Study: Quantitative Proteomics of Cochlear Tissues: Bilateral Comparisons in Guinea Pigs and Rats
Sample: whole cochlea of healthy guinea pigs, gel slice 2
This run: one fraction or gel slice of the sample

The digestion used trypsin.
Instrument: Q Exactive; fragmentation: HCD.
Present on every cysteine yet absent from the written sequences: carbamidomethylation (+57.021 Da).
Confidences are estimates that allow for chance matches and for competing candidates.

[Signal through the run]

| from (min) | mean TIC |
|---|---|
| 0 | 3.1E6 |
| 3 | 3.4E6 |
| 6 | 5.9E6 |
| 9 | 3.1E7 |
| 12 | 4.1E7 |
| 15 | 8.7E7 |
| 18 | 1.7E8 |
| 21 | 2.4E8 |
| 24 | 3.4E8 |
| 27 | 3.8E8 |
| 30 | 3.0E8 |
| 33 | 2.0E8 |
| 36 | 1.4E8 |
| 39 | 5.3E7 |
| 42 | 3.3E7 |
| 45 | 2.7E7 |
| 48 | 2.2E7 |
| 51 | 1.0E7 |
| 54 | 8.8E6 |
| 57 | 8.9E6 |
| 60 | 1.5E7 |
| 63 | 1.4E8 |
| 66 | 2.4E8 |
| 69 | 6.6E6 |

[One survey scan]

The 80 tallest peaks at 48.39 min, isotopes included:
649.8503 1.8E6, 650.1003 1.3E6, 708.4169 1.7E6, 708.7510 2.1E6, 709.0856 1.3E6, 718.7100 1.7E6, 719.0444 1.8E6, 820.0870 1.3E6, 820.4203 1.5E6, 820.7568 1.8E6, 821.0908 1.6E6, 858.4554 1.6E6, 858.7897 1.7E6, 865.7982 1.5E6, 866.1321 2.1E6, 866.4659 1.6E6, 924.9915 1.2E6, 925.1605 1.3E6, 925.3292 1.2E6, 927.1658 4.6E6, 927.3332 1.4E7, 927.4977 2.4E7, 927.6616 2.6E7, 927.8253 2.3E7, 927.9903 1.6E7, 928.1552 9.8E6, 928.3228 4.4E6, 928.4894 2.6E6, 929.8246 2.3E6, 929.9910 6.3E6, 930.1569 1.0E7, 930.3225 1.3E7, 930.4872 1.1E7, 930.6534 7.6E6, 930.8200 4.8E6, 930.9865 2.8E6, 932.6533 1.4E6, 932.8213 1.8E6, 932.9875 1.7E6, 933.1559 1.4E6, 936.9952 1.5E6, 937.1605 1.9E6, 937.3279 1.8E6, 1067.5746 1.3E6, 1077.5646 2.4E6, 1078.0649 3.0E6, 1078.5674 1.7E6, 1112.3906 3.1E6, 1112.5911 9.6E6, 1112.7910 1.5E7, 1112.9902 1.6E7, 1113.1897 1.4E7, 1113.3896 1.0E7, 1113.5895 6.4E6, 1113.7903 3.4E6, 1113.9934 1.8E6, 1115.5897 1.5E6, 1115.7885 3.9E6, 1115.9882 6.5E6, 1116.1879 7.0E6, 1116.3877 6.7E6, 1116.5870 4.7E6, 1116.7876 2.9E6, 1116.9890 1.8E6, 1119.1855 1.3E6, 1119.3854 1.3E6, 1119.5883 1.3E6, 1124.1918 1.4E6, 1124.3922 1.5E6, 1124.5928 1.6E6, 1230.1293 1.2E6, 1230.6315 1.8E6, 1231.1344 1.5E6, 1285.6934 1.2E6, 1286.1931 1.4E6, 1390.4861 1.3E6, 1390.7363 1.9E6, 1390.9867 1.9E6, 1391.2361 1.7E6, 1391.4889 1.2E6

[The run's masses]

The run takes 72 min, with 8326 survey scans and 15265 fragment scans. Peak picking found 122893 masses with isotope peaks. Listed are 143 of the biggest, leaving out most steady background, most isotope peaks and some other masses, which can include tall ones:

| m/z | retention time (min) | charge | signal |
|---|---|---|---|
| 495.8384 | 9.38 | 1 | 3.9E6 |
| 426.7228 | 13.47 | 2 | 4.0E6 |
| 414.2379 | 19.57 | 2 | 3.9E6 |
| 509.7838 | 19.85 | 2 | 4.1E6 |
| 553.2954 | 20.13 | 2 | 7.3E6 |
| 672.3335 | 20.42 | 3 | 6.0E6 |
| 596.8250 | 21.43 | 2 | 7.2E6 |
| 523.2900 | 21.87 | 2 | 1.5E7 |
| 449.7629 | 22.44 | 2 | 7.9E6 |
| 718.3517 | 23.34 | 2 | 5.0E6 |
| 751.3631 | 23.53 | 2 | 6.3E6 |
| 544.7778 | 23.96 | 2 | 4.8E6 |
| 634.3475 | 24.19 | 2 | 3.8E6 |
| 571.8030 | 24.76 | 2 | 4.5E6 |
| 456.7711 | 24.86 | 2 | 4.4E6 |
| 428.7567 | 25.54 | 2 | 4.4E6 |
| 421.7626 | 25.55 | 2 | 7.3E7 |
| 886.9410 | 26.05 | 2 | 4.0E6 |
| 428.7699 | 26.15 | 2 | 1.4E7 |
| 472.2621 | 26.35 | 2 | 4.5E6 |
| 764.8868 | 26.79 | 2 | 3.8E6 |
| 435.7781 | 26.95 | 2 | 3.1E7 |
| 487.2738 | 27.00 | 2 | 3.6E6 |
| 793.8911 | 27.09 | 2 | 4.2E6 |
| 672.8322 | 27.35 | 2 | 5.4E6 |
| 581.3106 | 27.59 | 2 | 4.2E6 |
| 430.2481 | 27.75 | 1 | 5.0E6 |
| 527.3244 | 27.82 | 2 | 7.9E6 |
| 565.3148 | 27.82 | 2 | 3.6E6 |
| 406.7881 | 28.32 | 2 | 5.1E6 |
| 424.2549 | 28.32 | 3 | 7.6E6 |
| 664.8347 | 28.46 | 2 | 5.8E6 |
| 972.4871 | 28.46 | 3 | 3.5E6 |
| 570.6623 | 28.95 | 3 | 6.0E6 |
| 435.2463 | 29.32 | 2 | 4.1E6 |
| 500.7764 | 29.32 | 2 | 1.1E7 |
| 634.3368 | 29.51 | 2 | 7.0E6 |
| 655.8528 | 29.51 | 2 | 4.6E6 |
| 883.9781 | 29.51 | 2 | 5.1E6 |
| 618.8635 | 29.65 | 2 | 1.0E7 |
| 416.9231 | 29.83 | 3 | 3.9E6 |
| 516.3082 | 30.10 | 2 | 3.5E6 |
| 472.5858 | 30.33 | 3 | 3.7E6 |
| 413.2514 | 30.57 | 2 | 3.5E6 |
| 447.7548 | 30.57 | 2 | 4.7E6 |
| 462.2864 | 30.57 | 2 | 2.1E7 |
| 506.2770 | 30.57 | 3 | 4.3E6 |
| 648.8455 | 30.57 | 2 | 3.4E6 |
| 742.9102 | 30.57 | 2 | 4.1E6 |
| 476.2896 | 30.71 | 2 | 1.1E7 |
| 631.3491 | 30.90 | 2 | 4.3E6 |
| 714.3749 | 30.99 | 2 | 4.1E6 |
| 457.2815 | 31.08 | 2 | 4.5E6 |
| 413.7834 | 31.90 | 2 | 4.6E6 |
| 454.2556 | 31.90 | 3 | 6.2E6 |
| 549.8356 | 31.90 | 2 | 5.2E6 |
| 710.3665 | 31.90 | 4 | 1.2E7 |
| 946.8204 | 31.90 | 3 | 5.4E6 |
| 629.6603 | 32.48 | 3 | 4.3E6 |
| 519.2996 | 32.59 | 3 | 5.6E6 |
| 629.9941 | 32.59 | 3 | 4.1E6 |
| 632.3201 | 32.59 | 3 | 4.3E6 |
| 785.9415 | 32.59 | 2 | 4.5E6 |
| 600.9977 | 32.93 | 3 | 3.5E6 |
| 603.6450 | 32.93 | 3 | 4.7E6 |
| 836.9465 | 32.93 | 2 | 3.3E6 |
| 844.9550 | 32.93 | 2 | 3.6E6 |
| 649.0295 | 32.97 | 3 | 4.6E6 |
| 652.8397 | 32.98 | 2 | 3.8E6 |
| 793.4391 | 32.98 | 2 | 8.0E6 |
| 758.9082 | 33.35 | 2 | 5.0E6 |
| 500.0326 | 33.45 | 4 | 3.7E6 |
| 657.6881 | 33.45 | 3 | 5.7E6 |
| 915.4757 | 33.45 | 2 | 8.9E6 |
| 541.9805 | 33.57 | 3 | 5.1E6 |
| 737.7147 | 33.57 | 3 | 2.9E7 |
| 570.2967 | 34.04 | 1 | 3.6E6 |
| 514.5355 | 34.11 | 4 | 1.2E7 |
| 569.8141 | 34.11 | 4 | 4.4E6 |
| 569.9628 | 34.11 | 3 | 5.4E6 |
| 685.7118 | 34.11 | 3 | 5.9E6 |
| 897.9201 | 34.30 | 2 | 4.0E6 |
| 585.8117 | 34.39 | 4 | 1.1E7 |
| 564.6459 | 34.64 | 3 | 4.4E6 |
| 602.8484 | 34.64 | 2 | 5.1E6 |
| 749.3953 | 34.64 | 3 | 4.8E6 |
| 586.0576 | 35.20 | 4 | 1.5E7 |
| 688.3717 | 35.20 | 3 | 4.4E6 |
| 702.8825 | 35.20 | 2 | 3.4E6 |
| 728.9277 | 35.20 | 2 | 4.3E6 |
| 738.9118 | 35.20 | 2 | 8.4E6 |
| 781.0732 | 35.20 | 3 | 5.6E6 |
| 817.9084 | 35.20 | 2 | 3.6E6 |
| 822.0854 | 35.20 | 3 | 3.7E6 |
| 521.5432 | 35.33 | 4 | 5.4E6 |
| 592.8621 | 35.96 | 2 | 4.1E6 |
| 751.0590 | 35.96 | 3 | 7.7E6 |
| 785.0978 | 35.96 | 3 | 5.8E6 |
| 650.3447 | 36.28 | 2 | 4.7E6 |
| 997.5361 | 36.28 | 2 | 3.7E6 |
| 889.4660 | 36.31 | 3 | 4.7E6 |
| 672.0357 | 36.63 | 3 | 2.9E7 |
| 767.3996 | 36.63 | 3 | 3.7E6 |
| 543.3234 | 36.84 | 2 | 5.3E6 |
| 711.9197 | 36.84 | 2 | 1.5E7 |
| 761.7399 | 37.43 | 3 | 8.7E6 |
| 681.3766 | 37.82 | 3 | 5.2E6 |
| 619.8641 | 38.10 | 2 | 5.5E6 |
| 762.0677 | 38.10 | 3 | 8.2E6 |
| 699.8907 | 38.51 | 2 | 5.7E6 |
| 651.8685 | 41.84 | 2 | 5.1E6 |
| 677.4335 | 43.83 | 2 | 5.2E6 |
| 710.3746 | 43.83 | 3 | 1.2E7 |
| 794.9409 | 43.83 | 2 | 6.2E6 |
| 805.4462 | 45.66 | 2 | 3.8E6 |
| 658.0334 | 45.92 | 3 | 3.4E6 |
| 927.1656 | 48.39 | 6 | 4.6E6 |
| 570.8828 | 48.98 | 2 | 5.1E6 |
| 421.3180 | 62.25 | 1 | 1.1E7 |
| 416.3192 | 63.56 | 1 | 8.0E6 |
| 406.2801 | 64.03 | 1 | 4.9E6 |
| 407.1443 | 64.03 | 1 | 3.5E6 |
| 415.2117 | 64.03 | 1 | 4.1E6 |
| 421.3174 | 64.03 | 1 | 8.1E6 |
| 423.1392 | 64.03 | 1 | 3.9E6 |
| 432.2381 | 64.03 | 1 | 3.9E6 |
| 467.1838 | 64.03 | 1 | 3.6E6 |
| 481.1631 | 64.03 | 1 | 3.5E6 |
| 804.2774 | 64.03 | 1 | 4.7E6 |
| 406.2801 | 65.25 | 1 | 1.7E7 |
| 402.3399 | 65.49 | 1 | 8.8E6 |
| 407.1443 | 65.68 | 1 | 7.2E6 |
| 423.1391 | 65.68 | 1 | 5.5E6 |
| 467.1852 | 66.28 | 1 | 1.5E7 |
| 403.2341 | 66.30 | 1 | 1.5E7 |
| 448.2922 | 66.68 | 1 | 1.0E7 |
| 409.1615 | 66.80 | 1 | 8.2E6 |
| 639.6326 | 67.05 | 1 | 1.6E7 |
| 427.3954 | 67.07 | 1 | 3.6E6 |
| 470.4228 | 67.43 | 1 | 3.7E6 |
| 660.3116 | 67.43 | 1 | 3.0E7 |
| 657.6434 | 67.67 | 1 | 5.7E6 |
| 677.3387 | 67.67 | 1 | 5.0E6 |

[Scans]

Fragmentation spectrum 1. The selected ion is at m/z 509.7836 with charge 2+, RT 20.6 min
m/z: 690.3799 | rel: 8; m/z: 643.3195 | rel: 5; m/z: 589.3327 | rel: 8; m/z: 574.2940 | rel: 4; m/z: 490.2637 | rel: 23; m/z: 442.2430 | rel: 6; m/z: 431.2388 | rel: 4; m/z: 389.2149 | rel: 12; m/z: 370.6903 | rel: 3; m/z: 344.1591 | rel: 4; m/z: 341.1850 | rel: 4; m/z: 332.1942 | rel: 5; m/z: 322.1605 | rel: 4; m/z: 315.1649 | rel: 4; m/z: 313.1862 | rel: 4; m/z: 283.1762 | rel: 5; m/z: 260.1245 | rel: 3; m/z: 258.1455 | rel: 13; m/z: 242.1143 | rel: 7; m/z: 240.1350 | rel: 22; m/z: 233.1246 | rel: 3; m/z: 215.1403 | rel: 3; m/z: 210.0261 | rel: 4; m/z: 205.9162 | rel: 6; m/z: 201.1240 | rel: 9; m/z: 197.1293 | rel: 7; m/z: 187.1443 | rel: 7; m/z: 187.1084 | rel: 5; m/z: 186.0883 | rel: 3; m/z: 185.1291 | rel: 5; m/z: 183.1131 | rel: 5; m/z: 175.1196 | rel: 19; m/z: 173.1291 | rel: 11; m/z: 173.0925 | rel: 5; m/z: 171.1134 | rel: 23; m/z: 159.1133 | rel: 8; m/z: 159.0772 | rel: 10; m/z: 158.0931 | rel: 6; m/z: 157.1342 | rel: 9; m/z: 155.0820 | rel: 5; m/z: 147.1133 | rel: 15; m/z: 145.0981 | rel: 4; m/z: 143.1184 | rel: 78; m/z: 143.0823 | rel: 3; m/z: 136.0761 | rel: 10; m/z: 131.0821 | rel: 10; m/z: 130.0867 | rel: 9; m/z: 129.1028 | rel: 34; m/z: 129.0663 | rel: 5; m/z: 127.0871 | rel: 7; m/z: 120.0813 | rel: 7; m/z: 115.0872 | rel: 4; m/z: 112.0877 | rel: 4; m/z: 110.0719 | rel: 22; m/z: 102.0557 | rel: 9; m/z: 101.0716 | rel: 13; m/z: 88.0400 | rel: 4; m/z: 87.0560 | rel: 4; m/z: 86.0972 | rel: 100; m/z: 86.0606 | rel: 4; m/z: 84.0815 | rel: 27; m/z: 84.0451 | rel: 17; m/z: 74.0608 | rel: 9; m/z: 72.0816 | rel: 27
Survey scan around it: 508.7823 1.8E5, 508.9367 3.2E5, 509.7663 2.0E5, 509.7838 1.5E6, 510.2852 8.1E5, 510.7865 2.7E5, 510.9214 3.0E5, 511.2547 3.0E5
Ranked matches:
* GLSATVTGGQK (confident, 99%)
Source protein: Myelin proteolipid protein (Plp1, P60203, Rattus norvegicus)
Interpreted peaks:
72.0816: imm V
74.0608: imm T
84.0451: imm Q-NH3
84.0815: imm K-NH3
86.0972: imm L/I
101.0716: imm Q
129.1028: y1-H2O
130.0867: y1-NH3
131.0821: internal-SA-CO
143.1184: a2
145.0981: internal-AT-CO
147.1133: y1
155.0820: internal-AT-H2O
158.0931: internal-GQ-CO
159.0772: internal-SA
171.1134: b2
173.0925: internal-AT
173.1291: internal-LS-CO
183.1131: internal-LS-H2O
186.0883: internal-GQ
201.1240: internal-LS
240.1350: b3-H2O
242.1143: internal-SAT-H2O
258.1455: b3
260.1245: internal-SAT
315.1649: y3-NH3
332.1942: y3
344.1591: internal-TGGQ
389.2149: y4
490.2637: y5
589.3327: y6
690.3799: y7

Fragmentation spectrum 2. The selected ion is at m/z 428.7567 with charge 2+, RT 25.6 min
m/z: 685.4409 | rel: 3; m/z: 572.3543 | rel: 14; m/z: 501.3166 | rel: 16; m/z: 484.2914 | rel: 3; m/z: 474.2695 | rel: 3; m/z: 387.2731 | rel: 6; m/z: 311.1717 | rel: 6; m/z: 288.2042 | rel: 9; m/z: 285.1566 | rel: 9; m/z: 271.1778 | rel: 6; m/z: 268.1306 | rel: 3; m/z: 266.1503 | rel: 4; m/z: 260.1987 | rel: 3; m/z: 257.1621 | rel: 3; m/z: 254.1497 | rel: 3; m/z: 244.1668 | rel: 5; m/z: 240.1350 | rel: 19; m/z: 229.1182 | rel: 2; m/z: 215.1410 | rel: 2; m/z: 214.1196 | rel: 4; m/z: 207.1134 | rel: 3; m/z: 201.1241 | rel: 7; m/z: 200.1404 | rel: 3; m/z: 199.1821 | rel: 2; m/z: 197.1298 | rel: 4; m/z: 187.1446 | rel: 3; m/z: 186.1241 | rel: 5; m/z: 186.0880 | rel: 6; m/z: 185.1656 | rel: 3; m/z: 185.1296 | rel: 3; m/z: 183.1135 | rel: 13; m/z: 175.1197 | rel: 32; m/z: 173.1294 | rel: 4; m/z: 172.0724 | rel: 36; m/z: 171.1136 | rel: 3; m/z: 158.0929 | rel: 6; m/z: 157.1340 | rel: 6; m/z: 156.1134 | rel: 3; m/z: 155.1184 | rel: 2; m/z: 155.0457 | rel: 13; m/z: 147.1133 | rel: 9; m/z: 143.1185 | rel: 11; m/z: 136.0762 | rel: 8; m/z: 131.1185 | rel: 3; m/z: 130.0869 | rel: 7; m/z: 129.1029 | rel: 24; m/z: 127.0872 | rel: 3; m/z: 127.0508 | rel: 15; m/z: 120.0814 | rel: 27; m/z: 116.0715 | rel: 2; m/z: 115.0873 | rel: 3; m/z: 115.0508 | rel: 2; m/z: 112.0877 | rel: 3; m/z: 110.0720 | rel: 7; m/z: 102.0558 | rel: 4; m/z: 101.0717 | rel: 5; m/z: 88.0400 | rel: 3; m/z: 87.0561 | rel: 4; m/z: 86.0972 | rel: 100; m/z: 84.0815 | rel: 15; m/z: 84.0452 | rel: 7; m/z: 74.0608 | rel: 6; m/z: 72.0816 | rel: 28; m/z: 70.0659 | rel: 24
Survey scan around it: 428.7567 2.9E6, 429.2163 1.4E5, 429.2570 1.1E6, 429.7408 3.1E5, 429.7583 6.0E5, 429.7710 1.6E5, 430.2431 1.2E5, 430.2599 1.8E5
Ranked matches:
* GNLANVIR (confident, 99%)
Source protein: ADP/ATP translocase 1 (Slc25a4, Q05962, Rattus norvegicus) (or a close relative)
Interpreted peaks:
72.0816: imm V
86.0972: imm L/I
87.0561: imm N
112.0877: imm R-NH3
155.0457: b2-NH3
157.1340: internal-LA-CO
158.0929: y1-NH3
172.0724: b2
175.1197: y1
185.1296: internal-LA
186.0880: internal-AN
186.1241: internal-NV-CO
214.1196: internal-NV
257.1621: a3
268.1306: b3-NH3
271.1778: y2-NH3
285.1566: b3
288.2042: y2
387.2731: y3
484.2914: y4-NH3
501.3166: y4
572.3543: y5
685.4409: y6

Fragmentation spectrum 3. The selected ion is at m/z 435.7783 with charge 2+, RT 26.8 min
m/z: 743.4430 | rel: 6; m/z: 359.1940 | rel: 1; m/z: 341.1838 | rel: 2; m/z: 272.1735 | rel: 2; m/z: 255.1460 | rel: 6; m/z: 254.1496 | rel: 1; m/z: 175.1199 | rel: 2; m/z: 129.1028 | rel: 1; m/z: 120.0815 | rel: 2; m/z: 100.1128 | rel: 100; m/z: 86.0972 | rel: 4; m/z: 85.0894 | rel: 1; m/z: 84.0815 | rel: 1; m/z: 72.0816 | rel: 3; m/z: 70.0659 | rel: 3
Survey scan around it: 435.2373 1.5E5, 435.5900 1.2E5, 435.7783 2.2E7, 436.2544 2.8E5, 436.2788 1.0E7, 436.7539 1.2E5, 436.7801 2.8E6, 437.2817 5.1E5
Ranked matches:
* KPDIKAAK (possible, 60%)
Source protein: RCG42142 (rCG_42142, A6K059, Rattus norvegicus), if the peptide is right
Interpreted peaks:
70.0659: imm P
84.0815: imm K-NH3
86.0972: imm L/I
129.1028: y1-H2O
341.1838: b3

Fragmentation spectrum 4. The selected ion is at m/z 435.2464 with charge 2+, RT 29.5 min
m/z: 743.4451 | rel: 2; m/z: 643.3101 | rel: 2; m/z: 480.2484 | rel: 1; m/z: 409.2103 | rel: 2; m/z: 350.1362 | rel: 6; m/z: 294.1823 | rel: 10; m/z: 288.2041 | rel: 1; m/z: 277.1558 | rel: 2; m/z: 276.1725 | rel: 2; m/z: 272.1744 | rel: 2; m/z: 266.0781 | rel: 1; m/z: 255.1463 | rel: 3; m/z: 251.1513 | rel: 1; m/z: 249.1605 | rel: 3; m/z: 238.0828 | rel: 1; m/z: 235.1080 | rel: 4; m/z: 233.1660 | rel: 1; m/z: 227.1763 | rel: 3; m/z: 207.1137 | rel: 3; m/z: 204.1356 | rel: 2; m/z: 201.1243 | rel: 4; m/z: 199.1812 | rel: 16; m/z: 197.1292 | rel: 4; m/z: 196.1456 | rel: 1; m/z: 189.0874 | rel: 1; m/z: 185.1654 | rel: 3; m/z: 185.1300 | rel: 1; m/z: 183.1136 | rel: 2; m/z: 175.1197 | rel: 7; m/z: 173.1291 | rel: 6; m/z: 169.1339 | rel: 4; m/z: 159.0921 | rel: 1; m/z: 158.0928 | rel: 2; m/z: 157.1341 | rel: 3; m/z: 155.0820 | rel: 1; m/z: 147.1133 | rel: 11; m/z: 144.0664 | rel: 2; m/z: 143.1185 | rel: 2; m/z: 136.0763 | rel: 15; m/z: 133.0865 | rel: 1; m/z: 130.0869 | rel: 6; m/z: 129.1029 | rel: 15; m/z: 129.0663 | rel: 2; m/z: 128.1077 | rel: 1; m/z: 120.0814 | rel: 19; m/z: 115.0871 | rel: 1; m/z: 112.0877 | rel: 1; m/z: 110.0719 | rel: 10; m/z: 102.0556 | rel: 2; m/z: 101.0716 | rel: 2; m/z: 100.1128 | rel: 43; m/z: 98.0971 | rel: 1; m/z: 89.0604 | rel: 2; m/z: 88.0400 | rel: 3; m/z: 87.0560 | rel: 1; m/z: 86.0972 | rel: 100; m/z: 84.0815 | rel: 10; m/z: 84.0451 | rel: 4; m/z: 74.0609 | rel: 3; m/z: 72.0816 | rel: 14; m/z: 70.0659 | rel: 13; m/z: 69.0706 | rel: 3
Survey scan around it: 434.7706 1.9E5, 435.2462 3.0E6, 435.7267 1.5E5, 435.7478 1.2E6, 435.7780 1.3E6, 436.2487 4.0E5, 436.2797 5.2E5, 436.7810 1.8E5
Ranked matches:
* ILYADFK (confident, 98%)
Source protein: Myosin-2 (Myh2, H0V2N7, Cavia porcellus)
Interpreted peaks:
84.0815: imm K-NH3
86.0972: imm L/I
88.0400: imm D
120.0814: imm F
129.1029: y1-H2O
130.0869: y1-NH3
136.0763: imm Y
147.1133: y1
199.1812: a2
207.1137: internal-YA-CO
227.1763: b2
235.1080: internal-YA
276.1725: y2-H2O
277.1558: y2-NH3
294.1823: y2
350.1362: internal-YAD
409.2103: y3
480.2484: y4
643.3101: y5

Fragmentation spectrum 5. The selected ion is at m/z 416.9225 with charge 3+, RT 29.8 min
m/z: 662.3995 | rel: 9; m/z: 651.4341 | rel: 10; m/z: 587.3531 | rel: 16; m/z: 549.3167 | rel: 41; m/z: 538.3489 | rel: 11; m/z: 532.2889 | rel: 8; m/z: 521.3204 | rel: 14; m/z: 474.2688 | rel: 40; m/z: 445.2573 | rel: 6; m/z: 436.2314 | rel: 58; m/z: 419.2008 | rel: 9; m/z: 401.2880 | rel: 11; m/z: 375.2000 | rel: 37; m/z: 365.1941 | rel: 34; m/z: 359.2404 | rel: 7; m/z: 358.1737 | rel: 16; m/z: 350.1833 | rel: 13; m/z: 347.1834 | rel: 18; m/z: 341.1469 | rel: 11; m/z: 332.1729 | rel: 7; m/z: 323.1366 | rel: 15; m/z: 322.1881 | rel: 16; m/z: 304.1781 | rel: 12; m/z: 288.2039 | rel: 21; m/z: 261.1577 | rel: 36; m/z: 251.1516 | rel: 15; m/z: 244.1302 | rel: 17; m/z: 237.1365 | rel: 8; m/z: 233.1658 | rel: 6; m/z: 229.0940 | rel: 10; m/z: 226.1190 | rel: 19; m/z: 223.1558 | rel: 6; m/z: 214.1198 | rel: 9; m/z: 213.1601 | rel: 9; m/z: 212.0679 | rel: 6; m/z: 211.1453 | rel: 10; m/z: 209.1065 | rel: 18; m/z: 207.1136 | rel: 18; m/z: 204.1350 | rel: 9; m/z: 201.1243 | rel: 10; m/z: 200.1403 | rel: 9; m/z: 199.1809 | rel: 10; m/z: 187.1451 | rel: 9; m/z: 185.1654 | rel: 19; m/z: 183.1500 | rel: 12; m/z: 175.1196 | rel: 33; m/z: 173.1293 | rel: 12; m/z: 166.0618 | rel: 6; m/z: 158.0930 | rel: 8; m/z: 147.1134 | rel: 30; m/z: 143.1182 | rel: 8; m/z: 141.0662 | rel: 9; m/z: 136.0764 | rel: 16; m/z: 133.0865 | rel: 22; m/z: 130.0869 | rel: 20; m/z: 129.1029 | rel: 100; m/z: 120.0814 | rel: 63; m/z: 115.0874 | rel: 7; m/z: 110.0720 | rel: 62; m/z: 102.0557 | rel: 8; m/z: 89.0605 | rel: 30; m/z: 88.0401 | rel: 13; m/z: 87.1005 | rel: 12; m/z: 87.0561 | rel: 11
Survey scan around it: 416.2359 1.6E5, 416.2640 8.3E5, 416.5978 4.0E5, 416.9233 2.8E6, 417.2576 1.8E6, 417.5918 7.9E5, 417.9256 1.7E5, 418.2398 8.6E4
Ranked matches:
* NLHALILVNNK (confident, 99%)
Source protein: Decorin (Dcn, B5APS7, Cavia porcellus)
Interpreted peaks:
87.0561: a1
110.0720: imm H
129.1029: y1-H2O
130.0869: y1-NH3
147.1134: y1
185.1654: internal-LV-CO
200.1403: a2
213.1601: internal-LV
214.1198: internal-VN
223.1558: internal-LH-CO
229.0940: internal-NN
244.1302: y2-NH3
251.1516: internal-LH
261.1577: y2
322.1881: internal-LHA
347.1834: b3-H2O
358.1737: y3-NH3
365.1941: b3
375.2000: y3
419.2008: b4-NH3
436.2314: b4
474.2688: y4
521.3204: a5
532.2889: b5-NH3
549.3167: b5
587.3531: y5
662.3995: b6

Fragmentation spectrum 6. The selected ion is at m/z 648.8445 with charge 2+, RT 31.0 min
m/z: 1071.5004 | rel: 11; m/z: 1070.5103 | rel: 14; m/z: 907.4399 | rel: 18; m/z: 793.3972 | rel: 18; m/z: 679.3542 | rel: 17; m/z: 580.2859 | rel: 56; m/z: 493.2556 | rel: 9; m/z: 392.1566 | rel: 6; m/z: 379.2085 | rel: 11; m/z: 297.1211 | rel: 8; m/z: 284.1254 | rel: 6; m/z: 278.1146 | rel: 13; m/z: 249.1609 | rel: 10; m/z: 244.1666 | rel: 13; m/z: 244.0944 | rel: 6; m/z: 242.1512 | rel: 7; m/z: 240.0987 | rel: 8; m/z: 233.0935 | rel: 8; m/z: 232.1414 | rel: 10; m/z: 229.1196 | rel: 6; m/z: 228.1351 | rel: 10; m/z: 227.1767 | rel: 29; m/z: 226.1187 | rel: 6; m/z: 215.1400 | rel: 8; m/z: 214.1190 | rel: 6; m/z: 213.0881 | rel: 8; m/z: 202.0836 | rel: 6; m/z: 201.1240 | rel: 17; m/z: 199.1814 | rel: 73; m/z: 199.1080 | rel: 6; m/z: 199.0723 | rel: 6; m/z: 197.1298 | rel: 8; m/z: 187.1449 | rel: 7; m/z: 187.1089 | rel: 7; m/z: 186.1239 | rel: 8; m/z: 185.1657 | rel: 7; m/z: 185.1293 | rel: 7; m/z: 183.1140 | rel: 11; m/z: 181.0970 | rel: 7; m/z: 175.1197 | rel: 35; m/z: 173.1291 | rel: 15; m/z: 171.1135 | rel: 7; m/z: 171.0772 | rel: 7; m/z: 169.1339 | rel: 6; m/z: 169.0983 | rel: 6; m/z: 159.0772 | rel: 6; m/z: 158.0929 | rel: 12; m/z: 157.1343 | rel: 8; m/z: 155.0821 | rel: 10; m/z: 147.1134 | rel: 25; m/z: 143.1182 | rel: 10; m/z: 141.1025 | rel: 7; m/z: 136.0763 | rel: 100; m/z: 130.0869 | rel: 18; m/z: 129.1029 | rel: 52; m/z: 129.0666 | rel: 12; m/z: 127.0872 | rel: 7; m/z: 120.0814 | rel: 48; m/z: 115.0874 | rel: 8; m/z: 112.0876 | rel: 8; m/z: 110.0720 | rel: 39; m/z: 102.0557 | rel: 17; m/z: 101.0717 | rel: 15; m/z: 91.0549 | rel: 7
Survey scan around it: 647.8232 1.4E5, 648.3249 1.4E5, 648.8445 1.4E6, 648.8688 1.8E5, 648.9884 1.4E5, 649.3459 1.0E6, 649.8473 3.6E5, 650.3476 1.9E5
Ranked matches:
* LLYNNVSNFGR (confident, 99%)
Source protein: Clathrin heavy chain 1 (Cltc, P11442, Rattus norvegicus)
Interpreted peaks:
112.0876: imm R-NH3
120.0814: imm F
136.0763: imm Y
158.0929: y1-NH3
169.0983: internal-VS-H2O
175.1197: y1
186.1239: internal-NV-CO
187.1089: internal-VS
199.1814: a2
202.0836: internal-SN
214.1190: internal-NV
227.1767: b2
232.1414: y2
278.1146: internal-YN
379.2085: y3
392.1566: internal-YNN
493.2556: y4
580.2859: y5
679.3542: y6
793.3972: y7
907.4399: y8
1070.5103: y9

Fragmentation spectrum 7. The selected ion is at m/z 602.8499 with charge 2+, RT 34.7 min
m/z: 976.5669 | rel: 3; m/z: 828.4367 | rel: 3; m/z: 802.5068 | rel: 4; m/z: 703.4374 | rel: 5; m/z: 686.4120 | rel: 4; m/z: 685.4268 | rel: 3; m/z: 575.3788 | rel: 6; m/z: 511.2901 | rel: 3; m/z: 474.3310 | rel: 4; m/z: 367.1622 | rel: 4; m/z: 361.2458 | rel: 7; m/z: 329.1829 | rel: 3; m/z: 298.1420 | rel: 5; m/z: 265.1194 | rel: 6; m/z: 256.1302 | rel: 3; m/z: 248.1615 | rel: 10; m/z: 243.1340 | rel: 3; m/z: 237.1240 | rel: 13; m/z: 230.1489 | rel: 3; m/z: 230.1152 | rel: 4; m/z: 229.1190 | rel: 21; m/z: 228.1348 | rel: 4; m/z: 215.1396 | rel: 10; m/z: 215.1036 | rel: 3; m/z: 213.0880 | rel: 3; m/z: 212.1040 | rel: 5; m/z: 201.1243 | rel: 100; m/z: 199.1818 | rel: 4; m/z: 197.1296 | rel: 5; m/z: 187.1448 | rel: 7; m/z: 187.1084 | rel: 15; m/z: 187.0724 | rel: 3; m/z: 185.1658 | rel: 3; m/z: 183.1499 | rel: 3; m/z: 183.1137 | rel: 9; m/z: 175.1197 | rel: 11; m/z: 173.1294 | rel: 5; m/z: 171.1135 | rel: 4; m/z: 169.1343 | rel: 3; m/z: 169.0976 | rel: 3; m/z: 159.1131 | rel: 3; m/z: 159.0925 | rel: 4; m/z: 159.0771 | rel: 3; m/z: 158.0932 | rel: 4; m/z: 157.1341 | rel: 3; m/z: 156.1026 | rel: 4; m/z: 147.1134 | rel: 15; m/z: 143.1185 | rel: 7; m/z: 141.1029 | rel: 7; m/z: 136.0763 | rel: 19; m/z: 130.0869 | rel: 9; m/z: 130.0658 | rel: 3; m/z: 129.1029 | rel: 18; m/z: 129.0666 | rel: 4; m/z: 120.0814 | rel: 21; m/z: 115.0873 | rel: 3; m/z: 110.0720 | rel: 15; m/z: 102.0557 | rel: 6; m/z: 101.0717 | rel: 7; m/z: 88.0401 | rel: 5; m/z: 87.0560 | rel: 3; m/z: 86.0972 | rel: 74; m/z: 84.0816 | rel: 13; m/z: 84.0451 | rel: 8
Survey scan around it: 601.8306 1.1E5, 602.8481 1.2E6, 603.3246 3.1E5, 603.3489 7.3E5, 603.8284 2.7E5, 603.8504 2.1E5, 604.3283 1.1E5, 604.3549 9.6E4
Ranked matches:
* DLSSVQTLLTK (confident, 99%)
Source protein: Spectrin alpha chain, non-erythrocytic 1 (Sptan1, P16086, Rattus norvegicus)
Interpreted peaks:
84.0451: imm Q-NH3
84.0816: imm K-NH3
86.0972: imm L/I
88.0401: a1
101.0717: imm Q
129.1029: y1-H2O
130.0869: y1-NH3
147.1134: y1
159.1131: internal-SV-CO
169.0976: internal-SV-H2O
187.1084: internal-SV
187.1448: internal-TL-CO
197.1296: internal-TL-H2O
201.1243: a2
212.1040: internal-QT-H2O
215.1396: internal-TL
228.1348: internal-VQ
229.1190: b2
230.1152: internal-QT
230.1489: y2-H2O
248.1615: y2
298.1420: b3-H2O
329.1829: internal-VQT
361.2458: y3
474.3310: y4
575.3788: y5
685.4268: y6-H2O
686.4120: y6-NH3
703.4374: y6
802.5068: y7
976.5669: y9

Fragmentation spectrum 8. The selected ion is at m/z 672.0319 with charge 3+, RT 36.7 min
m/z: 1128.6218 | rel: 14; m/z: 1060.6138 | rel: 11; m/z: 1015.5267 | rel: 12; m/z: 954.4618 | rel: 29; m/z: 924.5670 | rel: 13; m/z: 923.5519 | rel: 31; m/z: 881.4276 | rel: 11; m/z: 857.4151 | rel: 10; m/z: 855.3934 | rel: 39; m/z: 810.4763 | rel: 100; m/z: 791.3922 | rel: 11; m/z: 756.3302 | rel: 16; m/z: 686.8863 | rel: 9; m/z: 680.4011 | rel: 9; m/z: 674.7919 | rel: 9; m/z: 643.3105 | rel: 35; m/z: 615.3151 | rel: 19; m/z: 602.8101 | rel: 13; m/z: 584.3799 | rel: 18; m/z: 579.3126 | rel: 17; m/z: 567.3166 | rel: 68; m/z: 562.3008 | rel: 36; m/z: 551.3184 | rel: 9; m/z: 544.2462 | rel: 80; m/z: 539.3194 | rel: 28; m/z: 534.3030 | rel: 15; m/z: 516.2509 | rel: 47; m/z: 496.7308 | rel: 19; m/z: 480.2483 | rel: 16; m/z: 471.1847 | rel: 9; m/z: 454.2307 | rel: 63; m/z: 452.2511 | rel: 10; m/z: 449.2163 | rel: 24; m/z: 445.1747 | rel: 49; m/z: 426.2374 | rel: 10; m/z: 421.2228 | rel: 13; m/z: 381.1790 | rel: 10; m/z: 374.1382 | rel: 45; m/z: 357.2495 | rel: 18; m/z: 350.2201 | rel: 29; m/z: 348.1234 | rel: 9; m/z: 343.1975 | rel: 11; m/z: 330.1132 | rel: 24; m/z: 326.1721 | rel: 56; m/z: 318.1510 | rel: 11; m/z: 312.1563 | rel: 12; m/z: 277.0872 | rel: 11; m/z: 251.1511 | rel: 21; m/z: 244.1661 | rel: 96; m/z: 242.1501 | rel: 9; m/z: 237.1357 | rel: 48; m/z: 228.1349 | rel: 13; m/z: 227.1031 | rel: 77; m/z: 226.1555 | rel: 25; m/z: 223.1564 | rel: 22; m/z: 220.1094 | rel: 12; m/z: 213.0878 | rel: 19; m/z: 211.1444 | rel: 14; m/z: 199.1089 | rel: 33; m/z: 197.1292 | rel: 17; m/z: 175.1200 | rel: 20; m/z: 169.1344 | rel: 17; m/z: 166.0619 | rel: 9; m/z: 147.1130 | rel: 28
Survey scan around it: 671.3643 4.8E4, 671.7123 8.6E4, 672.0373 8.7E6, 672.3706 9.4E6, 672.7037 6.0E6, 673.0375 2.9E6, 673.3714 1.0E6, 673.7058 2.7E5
Ranked matches:
* VPEM[Oxidation]AVPDVHLPDIQLPK (confident, 98%)
Source protein: Periaxin (Prx, Q63425, Rattus norvegicus)
Interpreted peaks:
147.1130: y1
169.1344: a2
197.1292: b2
226.1555: y2-H2O
244.1661: y2
312.1563: internal-VPD
318.1510: internal-M[Oxidation]AV
326.1721: b3
330.1132: internal-EM[Oxidation]A-H2O
348.1234: internal-EM[Oxidation]A
350.2201: internal-VHL
357.2495: y3
374.1382: internal-PEM[Oxidation]
445.1747: internal-PEM[Oxidation]A
449.2163: internal-PDVH
454.2307: internal-PDIQ
480.2483: b5-CH4SO
516.2509: a5
544.2462: b5
562.3008: internal-PDVHL
567.3166: internal-PDIQL
579.3126: b6-CH4SO
602.8101: b11++
615.3151: a6
643.3105: b6
791.3922: b8-CH4SO
810.4763: y7
855.3934: b8
923.5519: y8
954.4618: b9
1060.6138: y9

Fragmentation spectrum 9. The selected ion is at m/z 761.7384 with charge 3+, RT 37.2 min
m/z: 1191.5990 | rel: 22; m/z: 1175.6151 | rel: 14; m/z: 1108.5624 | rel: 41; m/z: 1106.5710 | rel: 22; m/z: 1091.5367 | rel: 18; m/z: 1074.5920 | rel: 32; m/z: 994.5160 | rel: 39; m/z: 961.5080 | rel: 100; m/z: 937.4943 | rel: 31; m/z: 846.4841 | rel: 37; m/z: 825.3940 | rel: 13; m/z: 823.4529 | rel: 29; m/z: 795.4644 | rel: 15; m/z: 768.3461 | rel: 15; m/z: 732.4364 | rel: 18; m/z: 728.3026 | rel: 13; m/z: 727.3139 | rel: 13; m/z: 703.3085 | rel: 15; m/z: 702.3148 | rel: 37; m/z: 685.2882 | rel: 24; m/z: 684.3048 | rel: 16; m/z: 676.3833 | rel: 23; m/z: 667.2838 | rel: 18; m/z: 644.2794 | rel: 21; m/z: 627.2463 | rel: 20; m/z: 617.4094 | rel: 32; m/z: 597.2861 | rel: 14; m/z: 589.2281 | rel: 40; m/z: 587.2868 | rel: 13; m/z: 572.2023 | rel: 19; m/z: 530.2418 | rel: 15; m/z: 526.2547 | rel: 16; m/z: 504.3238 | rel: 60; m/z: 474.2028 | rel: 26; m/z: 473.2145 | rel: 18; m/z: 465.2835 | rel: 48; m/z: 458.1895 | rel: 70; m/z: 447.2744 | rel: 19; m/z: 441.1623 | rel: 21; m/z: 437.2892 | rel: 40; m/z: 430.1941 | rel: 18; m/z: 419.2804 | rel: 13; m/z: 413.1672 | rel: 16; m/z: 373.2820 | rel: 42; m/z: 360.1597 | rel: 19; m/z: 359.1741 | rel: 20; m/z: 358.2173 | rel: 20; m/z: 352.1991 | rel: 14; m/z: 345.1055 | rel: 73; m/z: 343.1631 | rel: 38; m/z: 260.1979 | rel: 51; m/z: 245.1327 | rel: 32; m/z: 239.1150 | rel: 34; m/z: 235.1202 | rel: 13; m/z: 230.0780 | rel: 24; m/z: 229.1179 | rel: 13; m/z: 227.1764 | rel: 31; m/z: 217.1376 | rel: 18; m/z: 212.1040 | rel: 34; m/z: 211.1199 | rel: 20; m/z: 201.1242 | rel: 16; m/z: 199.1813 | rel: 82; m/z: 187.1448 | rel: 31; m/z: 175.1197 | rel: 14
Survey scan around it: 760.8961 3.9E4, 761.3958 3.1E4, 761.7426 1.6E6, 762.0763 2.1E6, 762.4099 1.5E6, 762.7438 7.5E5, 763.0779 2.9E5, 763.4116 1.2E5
Ranked matches:
* IITHPNFNGNTLDNDIMLIK (confident, 99%)
Source protein: Trypsin (P00761, Sus scrofa), a common contaminant
Interpreted peaks:
187.1448: y3++
199.1813: a2
201.1242: internal-LD-CO
211.1199: internal-TH-CO
212.1040: internal-PN
217.1376: internal-IM-CO
227.1764: b2
229.1179: internal-LD
230.0780: internal-DN
235.1202: internal-HP
239.1150: internal-TH
245.1327: internal-IM
260.1979: y2
343.1631: internal-LDN
345.1055: internal-DND
352.1991: internal-ITH
358.2173: internal-IML
359.1741: internal-PNF
360.1597: internal-DIM
373.2820: y3
437.2892: a4
447.2744: b4-H2O
458.1895: internal-LDND
465.2835: b4
473.2145: internal-PNFN
474.2028: internal-NDIM
504.3238: y4
530.2418: internal-PNFNG
617.4094: y5
644.2794: internal-PNFNGN
676.3833: b6
732.4364: y6
823.4529: b7
846.4841: y7
937.4943: b8
961.5080: y8
994.5160: b9
1074.5920: y9
1091.5367: b10-NH3
1108.5624: b10
1191.5990: b11-H2O

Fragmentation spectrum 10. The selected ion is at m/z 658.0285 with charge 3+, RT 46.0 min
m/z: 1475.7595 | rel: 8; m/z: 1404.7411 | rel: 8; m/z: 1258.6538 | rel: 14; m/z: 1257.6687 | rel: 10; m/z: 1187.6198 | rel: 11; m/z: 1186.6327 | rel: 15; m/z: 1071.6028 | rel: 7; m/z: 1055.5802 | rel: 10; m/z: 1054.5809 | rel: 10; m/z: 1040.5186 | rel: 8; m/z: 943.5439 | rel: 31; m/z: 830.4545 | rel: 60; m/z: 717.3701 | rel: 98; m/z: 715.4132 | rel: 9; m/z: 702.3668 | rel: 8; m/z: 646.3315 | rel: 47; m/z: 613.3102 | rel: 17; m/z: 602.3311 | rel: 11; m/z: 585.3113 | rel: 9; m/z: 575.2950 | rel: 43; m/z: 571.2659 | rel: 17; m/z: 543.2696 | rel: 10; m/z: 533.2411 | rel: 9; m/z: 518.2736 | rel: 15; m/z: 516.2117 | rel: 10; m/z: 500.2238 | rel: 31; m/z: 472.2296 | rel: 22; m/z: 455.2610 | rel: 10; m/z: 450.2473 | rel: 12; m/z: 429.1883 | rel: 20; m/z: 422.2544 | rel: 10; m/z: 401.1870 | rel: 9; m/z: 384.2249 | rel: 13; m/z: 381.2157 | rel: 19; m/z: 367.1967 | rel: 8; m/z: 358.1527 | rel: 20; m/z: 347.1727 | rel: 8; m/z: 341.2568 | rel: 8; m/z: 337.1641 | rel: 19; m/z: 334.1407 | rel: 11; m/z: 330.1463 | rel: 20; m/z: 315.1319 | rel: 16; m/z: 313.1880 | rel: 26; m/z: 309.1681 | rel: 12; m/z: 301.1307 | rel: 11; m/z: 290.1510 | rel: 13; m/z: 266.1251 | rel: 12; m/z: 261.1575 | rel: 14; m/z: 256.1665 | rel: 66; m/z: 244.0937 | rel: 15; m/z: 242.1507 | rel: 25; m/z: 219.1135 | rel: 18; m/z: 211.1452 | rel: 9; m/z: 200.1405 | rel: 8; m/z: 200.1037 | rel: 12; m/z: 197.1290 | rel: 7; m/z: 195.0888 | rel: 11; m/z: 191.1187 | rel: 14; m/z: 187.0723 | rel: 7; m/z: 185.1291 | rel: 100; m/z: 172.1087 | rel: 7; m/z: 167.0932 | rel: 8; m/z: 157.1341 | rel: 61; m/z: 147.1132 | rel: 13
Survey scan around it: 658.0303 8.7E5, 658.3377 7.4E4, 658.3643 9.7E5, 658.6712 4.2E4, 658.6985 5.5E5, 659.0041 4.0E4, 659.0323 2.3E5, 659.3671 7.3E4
Ranked matches:
* IAALQAFADQLIAAGHYAK (confident, 99%)
Source protein: Spectrin alpha, non-erythrocytic 1 (SPTAN1, A0A286XLL1, Cavia porcellus)
Interpreted peaks:
147.1132: y1
157.1341: a2
167.0932: internal-GH-CO
172.1087: internal-QA-CO
185.1291: b2
187.0723: internal-AD
191.1187: internal-AF-CO
195.0888: internal-GH
200.1037: internal-QA
200.1405: y2-H2O
219.1135: internal-AF
242.1507: internal-LQ
244.0937: internal-DQ
256.1665: b3
266.1251: internal-AGH
290.1510: internal-AFA
301.1307: internal-HY
313.1880: internal-ALQ
315.1319: internal-ADQ
334.1407: internal-FAD
337.1641: internal-AAGH
347.1727: internal-QAF
358.1527: internal-GHY
381.2157: y3
384.2249: internal-AALQ
429.1883: internal-AGHY
518.2736: y4
575.2950: y5
585.3113: y11-NH3++
646.3315: y6
715.4132: b7
717.3701: y7
830.4545: y8
943.5439: y9
1054.5809: y10-NH3
1055.5802: y10-NH3 isotope
1071.6028: y10
1186.6327: y11
1257.6687: y12
1404.7411: y13
1475.7595: y14

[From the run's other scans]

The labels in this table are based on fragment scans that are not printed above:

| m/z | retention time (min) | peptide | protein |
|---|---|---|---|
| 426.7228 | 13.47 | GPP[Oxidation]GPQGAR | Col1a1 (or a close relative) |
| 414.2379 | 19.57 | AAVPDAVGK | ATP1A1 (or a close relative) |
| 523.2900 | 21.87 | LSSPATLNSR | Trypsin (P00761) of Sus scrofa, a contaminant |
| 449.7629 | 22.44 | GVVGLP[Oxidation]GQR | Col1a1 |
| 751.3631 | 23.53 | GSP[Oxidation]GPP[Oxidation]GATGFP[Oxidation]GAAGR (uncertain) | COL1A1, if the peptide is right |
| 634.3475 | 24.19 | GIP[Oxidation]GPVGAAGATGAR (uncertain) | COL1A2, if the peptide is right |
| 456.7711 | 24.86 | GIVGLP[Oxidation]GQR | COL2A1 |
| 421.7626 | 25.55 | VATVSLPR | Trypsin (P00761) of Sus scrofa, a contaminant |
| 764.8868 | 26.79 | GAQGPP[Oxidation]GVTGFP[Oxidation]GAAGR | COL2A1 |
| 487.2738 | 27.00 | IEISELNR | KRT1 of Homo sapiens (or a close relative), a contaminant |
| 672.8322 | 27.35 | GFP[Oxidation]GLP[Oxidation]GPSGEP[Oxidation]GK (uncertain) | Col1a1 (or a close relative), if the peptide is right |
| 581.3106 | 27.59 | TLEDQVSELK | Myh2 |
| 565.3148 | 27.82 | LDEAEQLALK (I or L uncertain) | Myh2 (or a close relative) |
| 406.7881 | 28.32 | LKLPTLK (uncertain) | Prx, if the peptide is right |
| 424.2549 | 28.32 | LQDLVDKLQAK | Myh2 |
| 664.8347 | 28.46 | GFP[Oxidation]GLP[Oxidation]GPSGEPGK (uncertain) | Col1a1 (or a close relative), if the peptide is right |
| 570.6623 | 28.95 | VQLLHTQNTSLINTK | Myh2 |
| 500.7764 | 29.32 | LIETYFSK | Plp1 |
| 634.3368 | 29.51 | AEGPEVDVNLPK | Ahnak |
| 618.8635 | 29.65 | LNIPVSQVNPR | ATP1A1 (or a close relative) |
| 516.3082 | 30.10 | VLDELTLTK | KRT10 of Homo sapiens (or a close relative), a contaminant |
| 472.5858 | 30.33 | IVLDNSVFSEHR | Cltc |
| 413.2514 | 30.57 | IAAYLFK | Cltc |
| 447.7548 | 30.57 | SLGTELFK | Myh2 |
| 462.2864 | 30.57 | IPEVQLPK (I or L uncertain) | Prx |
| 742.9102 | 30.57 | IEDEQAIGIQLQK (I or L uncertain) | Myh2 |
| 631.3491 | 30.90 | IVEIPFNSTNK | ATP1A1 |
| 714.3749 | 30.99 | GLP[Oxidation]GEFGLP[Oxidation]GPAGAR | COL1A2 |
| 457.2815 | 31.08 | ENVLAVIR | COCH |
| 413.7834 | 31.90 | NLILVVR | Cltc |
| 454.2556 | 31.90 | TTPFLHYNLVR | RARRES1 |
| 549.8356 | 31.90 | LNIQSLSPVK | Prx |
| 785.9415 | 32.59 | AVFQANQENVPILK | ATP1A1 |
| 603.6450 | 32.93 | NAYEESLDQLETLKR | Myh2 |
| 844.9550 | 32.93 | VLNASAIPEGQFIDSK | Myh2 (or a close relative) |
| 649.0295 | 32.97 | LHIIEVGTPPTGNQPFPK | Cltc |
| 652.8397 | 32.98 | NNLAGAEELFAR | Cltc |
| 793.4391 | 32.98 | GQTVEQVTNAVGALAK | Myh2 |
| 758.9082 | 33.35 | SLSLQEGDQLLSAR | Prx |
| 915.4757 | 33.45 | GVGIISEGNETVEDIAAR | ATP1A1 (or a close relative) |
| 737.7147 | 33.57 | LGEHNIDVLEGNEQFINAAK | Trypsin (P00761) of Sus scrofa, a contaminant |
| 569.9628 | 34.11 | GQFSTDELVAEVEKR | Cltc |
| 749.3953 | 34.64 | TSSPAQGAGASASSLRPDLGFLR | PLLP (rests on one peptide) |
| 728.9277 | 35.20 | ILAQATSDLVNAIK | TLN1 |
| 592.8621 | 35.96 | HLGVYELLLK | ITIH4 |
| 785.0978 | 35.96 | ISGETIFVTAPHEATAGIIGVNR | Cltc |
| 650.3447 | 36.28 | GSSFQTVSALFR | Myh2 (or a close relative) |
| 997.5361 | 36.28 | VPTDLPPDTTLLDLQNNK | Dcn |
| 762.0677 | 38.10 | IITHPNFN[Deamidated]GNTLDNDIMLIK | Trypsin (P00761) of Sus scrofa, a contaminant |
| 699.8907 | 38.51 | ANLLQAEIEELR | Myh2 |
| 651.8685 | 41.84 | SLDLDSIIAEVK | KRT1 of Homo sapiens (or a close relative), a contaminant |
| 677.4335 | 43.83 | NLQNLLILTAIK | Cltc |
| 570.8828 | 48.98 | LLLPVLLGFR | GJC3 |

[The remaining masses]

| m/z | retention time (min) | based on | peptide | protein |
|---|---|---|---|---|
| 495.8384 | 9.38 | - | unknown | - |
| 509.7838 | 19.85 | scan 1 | GLSATVTGGQK | Plp1 |
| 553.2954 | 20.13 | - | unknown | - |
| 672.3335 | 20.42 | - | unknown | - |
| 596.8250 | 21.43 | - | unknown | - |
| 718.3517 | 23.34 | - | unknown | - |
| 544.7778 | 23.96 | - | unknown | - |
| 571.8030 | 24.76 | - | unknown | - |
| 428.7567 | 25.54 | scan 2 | GNLANVIR | Slc25a4 (or a close relative) |
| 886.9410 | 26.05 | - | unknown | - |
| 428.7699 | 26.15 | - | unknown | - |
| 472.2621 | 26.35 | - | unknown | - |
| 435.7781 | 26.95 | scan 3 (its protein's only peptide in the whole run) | KPDIKAAK (uncertain) | RCG42142 (A6K059), if the peptide is right (rests on one peptide) |
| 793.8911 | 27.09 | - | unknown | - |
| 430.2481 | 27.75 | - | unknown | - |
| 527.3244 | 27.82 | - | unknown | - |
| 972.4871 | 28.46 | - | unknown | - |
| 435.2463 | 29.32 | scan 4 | ILYADFK | Myh2 |
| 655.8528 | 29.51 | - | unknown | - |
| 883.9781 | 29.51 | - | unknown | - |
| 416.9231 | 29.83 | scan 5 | NLHALILVNNK | Dcn |
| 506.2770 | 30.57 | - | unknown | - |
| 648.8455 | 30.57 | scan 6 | LLYNNVSNFGR | Cltc |
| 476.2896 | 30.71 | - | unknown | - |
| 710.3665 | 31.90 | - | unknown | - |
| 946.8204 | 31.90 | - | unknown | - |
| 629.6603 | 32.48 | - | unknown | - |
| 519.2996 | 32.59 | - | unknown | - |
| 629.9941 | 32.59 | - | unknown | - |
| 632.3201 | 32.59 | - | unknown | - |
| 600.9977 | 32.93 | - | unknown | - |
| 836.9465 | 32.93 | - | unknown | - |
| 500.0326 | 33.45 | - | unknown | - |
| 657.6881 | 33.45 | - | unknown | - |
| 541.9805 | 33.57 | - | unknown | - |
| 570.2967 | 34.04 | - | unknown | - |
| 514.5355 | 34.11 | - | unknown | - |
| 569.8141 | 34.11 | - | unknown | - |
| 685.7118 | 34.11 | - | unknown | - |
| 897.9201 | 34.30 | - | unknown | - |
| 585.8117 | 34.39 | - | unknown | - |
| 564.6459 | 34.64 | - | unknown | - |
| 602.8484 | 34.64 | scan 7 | DLSSVQTLLTK | Sptan1 |
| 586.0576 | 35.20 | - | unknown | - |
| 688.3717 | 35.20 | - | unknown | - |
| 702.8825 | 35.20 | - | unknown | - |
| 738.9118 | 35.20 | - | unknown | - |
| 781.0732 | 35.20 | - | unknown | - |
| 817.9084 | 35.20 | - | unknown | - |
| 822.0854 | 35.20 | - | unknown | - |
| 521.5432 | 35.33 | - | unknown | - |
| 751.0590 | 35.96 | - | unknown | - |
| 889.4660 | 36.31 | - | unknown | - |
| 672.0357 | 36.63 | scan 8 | VPEM[Oxidation]AVPDVHLPDIQLPK | Prx |
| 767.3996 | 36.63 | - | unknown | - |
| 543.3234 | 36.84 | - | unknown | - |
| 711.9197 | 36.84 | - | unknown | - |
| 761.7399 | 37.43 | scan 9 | IITHPNFNGNTLDNDIMLIK | Trypsin (P00761) of Sus scrofa, a contaminant |
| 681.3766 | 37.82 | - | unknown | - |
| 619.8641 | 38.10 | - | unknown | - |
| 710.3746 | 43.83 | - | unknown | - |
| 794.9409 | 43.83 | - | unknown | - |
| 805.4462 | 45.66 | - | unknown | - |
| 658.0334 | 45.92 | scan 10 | IAALQAFADQLIAAGHYAK | SPTAN1 |
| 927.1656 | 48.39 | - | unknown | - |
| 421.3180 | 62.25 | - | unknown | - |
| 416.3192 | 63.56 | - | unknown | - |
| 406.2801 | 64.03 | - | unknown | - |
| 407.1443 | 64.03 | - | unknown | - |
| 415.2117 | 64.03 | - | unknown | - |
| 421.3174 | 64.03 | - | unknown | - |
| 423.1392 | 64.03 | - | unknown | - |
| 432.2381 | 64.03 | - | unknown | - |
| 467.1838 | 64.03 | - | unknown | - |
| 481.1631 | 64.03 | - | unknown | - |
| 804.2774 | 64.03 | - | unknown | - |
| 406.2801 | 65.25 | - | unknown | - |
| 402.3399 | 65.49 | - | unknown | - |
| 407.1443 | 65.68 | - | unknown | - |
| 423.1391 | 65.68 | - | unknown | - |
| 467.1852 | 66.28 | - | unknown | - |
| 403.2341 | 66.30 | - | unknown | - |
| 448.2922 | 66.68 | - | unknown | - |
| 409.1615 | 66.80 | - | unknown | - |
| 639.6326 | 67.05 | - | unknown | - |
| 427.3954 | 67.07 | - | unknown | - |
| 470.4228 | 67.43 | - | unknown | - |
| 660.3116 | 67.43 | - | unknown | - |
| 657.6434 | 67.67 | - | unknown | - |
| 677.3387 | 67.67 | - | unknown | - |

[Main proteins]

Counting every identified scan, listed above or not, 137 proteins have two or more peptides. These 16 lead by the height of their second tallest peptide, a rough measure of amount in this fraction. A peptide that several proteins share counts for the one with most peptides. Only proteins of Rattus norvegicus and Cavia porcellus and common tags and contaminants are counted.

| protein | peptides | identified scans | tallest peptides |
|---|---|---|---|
| Trypsin (P00761, Sus scrofa), a common contaminant | 4 | 111 | 7.3E7 2.9E7 1.5E7 |
| Periaxin (Prx, Q63425, Rattus norvegicus) | 9 | 78 | 2.9E7 2.1E7 5.2E6 |
| Sodium/potassium-transporting ATPase subunit alpha (ATP1A1, A0A286XK64, Cavia porcellus) | 33 | 178 | 1.0E7 8.9E6 4.5E6 |
| Myosin-2 (Myh2, H0V2N7, Cavia porcellus) | 93 | 484 | 9.6E6 8.0E6 7.6E6 |
| Collagen alpha-1(I) chain (Col1a1, P02454, Rattus norvegicus) | 20 | 121 | 7.9E6 5.8E6 4.0E6 |
| Clathrin heavy chain 1 (Cltc, P11442, Rattus norvegicus) | 58 | 272 | 5.8E6 5.4E6 5.2E6 |
| Spectrin alpha chain, non-erythrocytic 1 (Sptan1, P16086, Rattus norvegicus) | 61 | 226 | 5.1E6 4.9E6 2.8E6 |
| Cochlin (COCH, P84552, Cavia porcellus) | 12 | 63 | 4.8E6 4.5E6 3.1E6 |
| Myelin proteolipid protein (Plp1, P60203, Rattus norvegicus) | 6 | 49 | 1.1E7 4.1E6 3.3E6 |
| Collagen type I alpha 2 chain (COL1A2, H0VHD0, Cavia porcellus) | 17 | 90 | 4.1E6 3.8E6 3.1E6 |
| Collagen type II alpha 1 chain (COL2A1, H0UUU2, Cavia porcellus) | 11 | 71 | 4.4E6 3.8E6 2.8E6 |
| Decorin (Dcn, B5APS7, Cavia porcellus) | 8 | 59 | 3.9E6 3.7E6 2.0E6 |
| Keratin, type II cytoskeletal 1 (KRT1, P04264, Homo sapiens), a common contaminant | 21 | 92 | 5.1E6 3.6E6 3.2E6 |
| Collagen type I alpha 1 chain (COL1A1, H0V0L8, Cavia porcellus) | 12 | 78 | 6.3E6 3.5E6 3.0E6 |
| Sodium/potassium-transporting ATPase subunit alpha-3 (Atp1a3, P06687, Rattus norvegicus) | 12 | 47 | 3.3E6 2.9E6 2.0E6 |
| ADP/ATP translocase 1 (Slc25a4, Q05962, Rattus norvegicus) | 10 | 40 | 4.4E6 2.9E6 2.8E6 |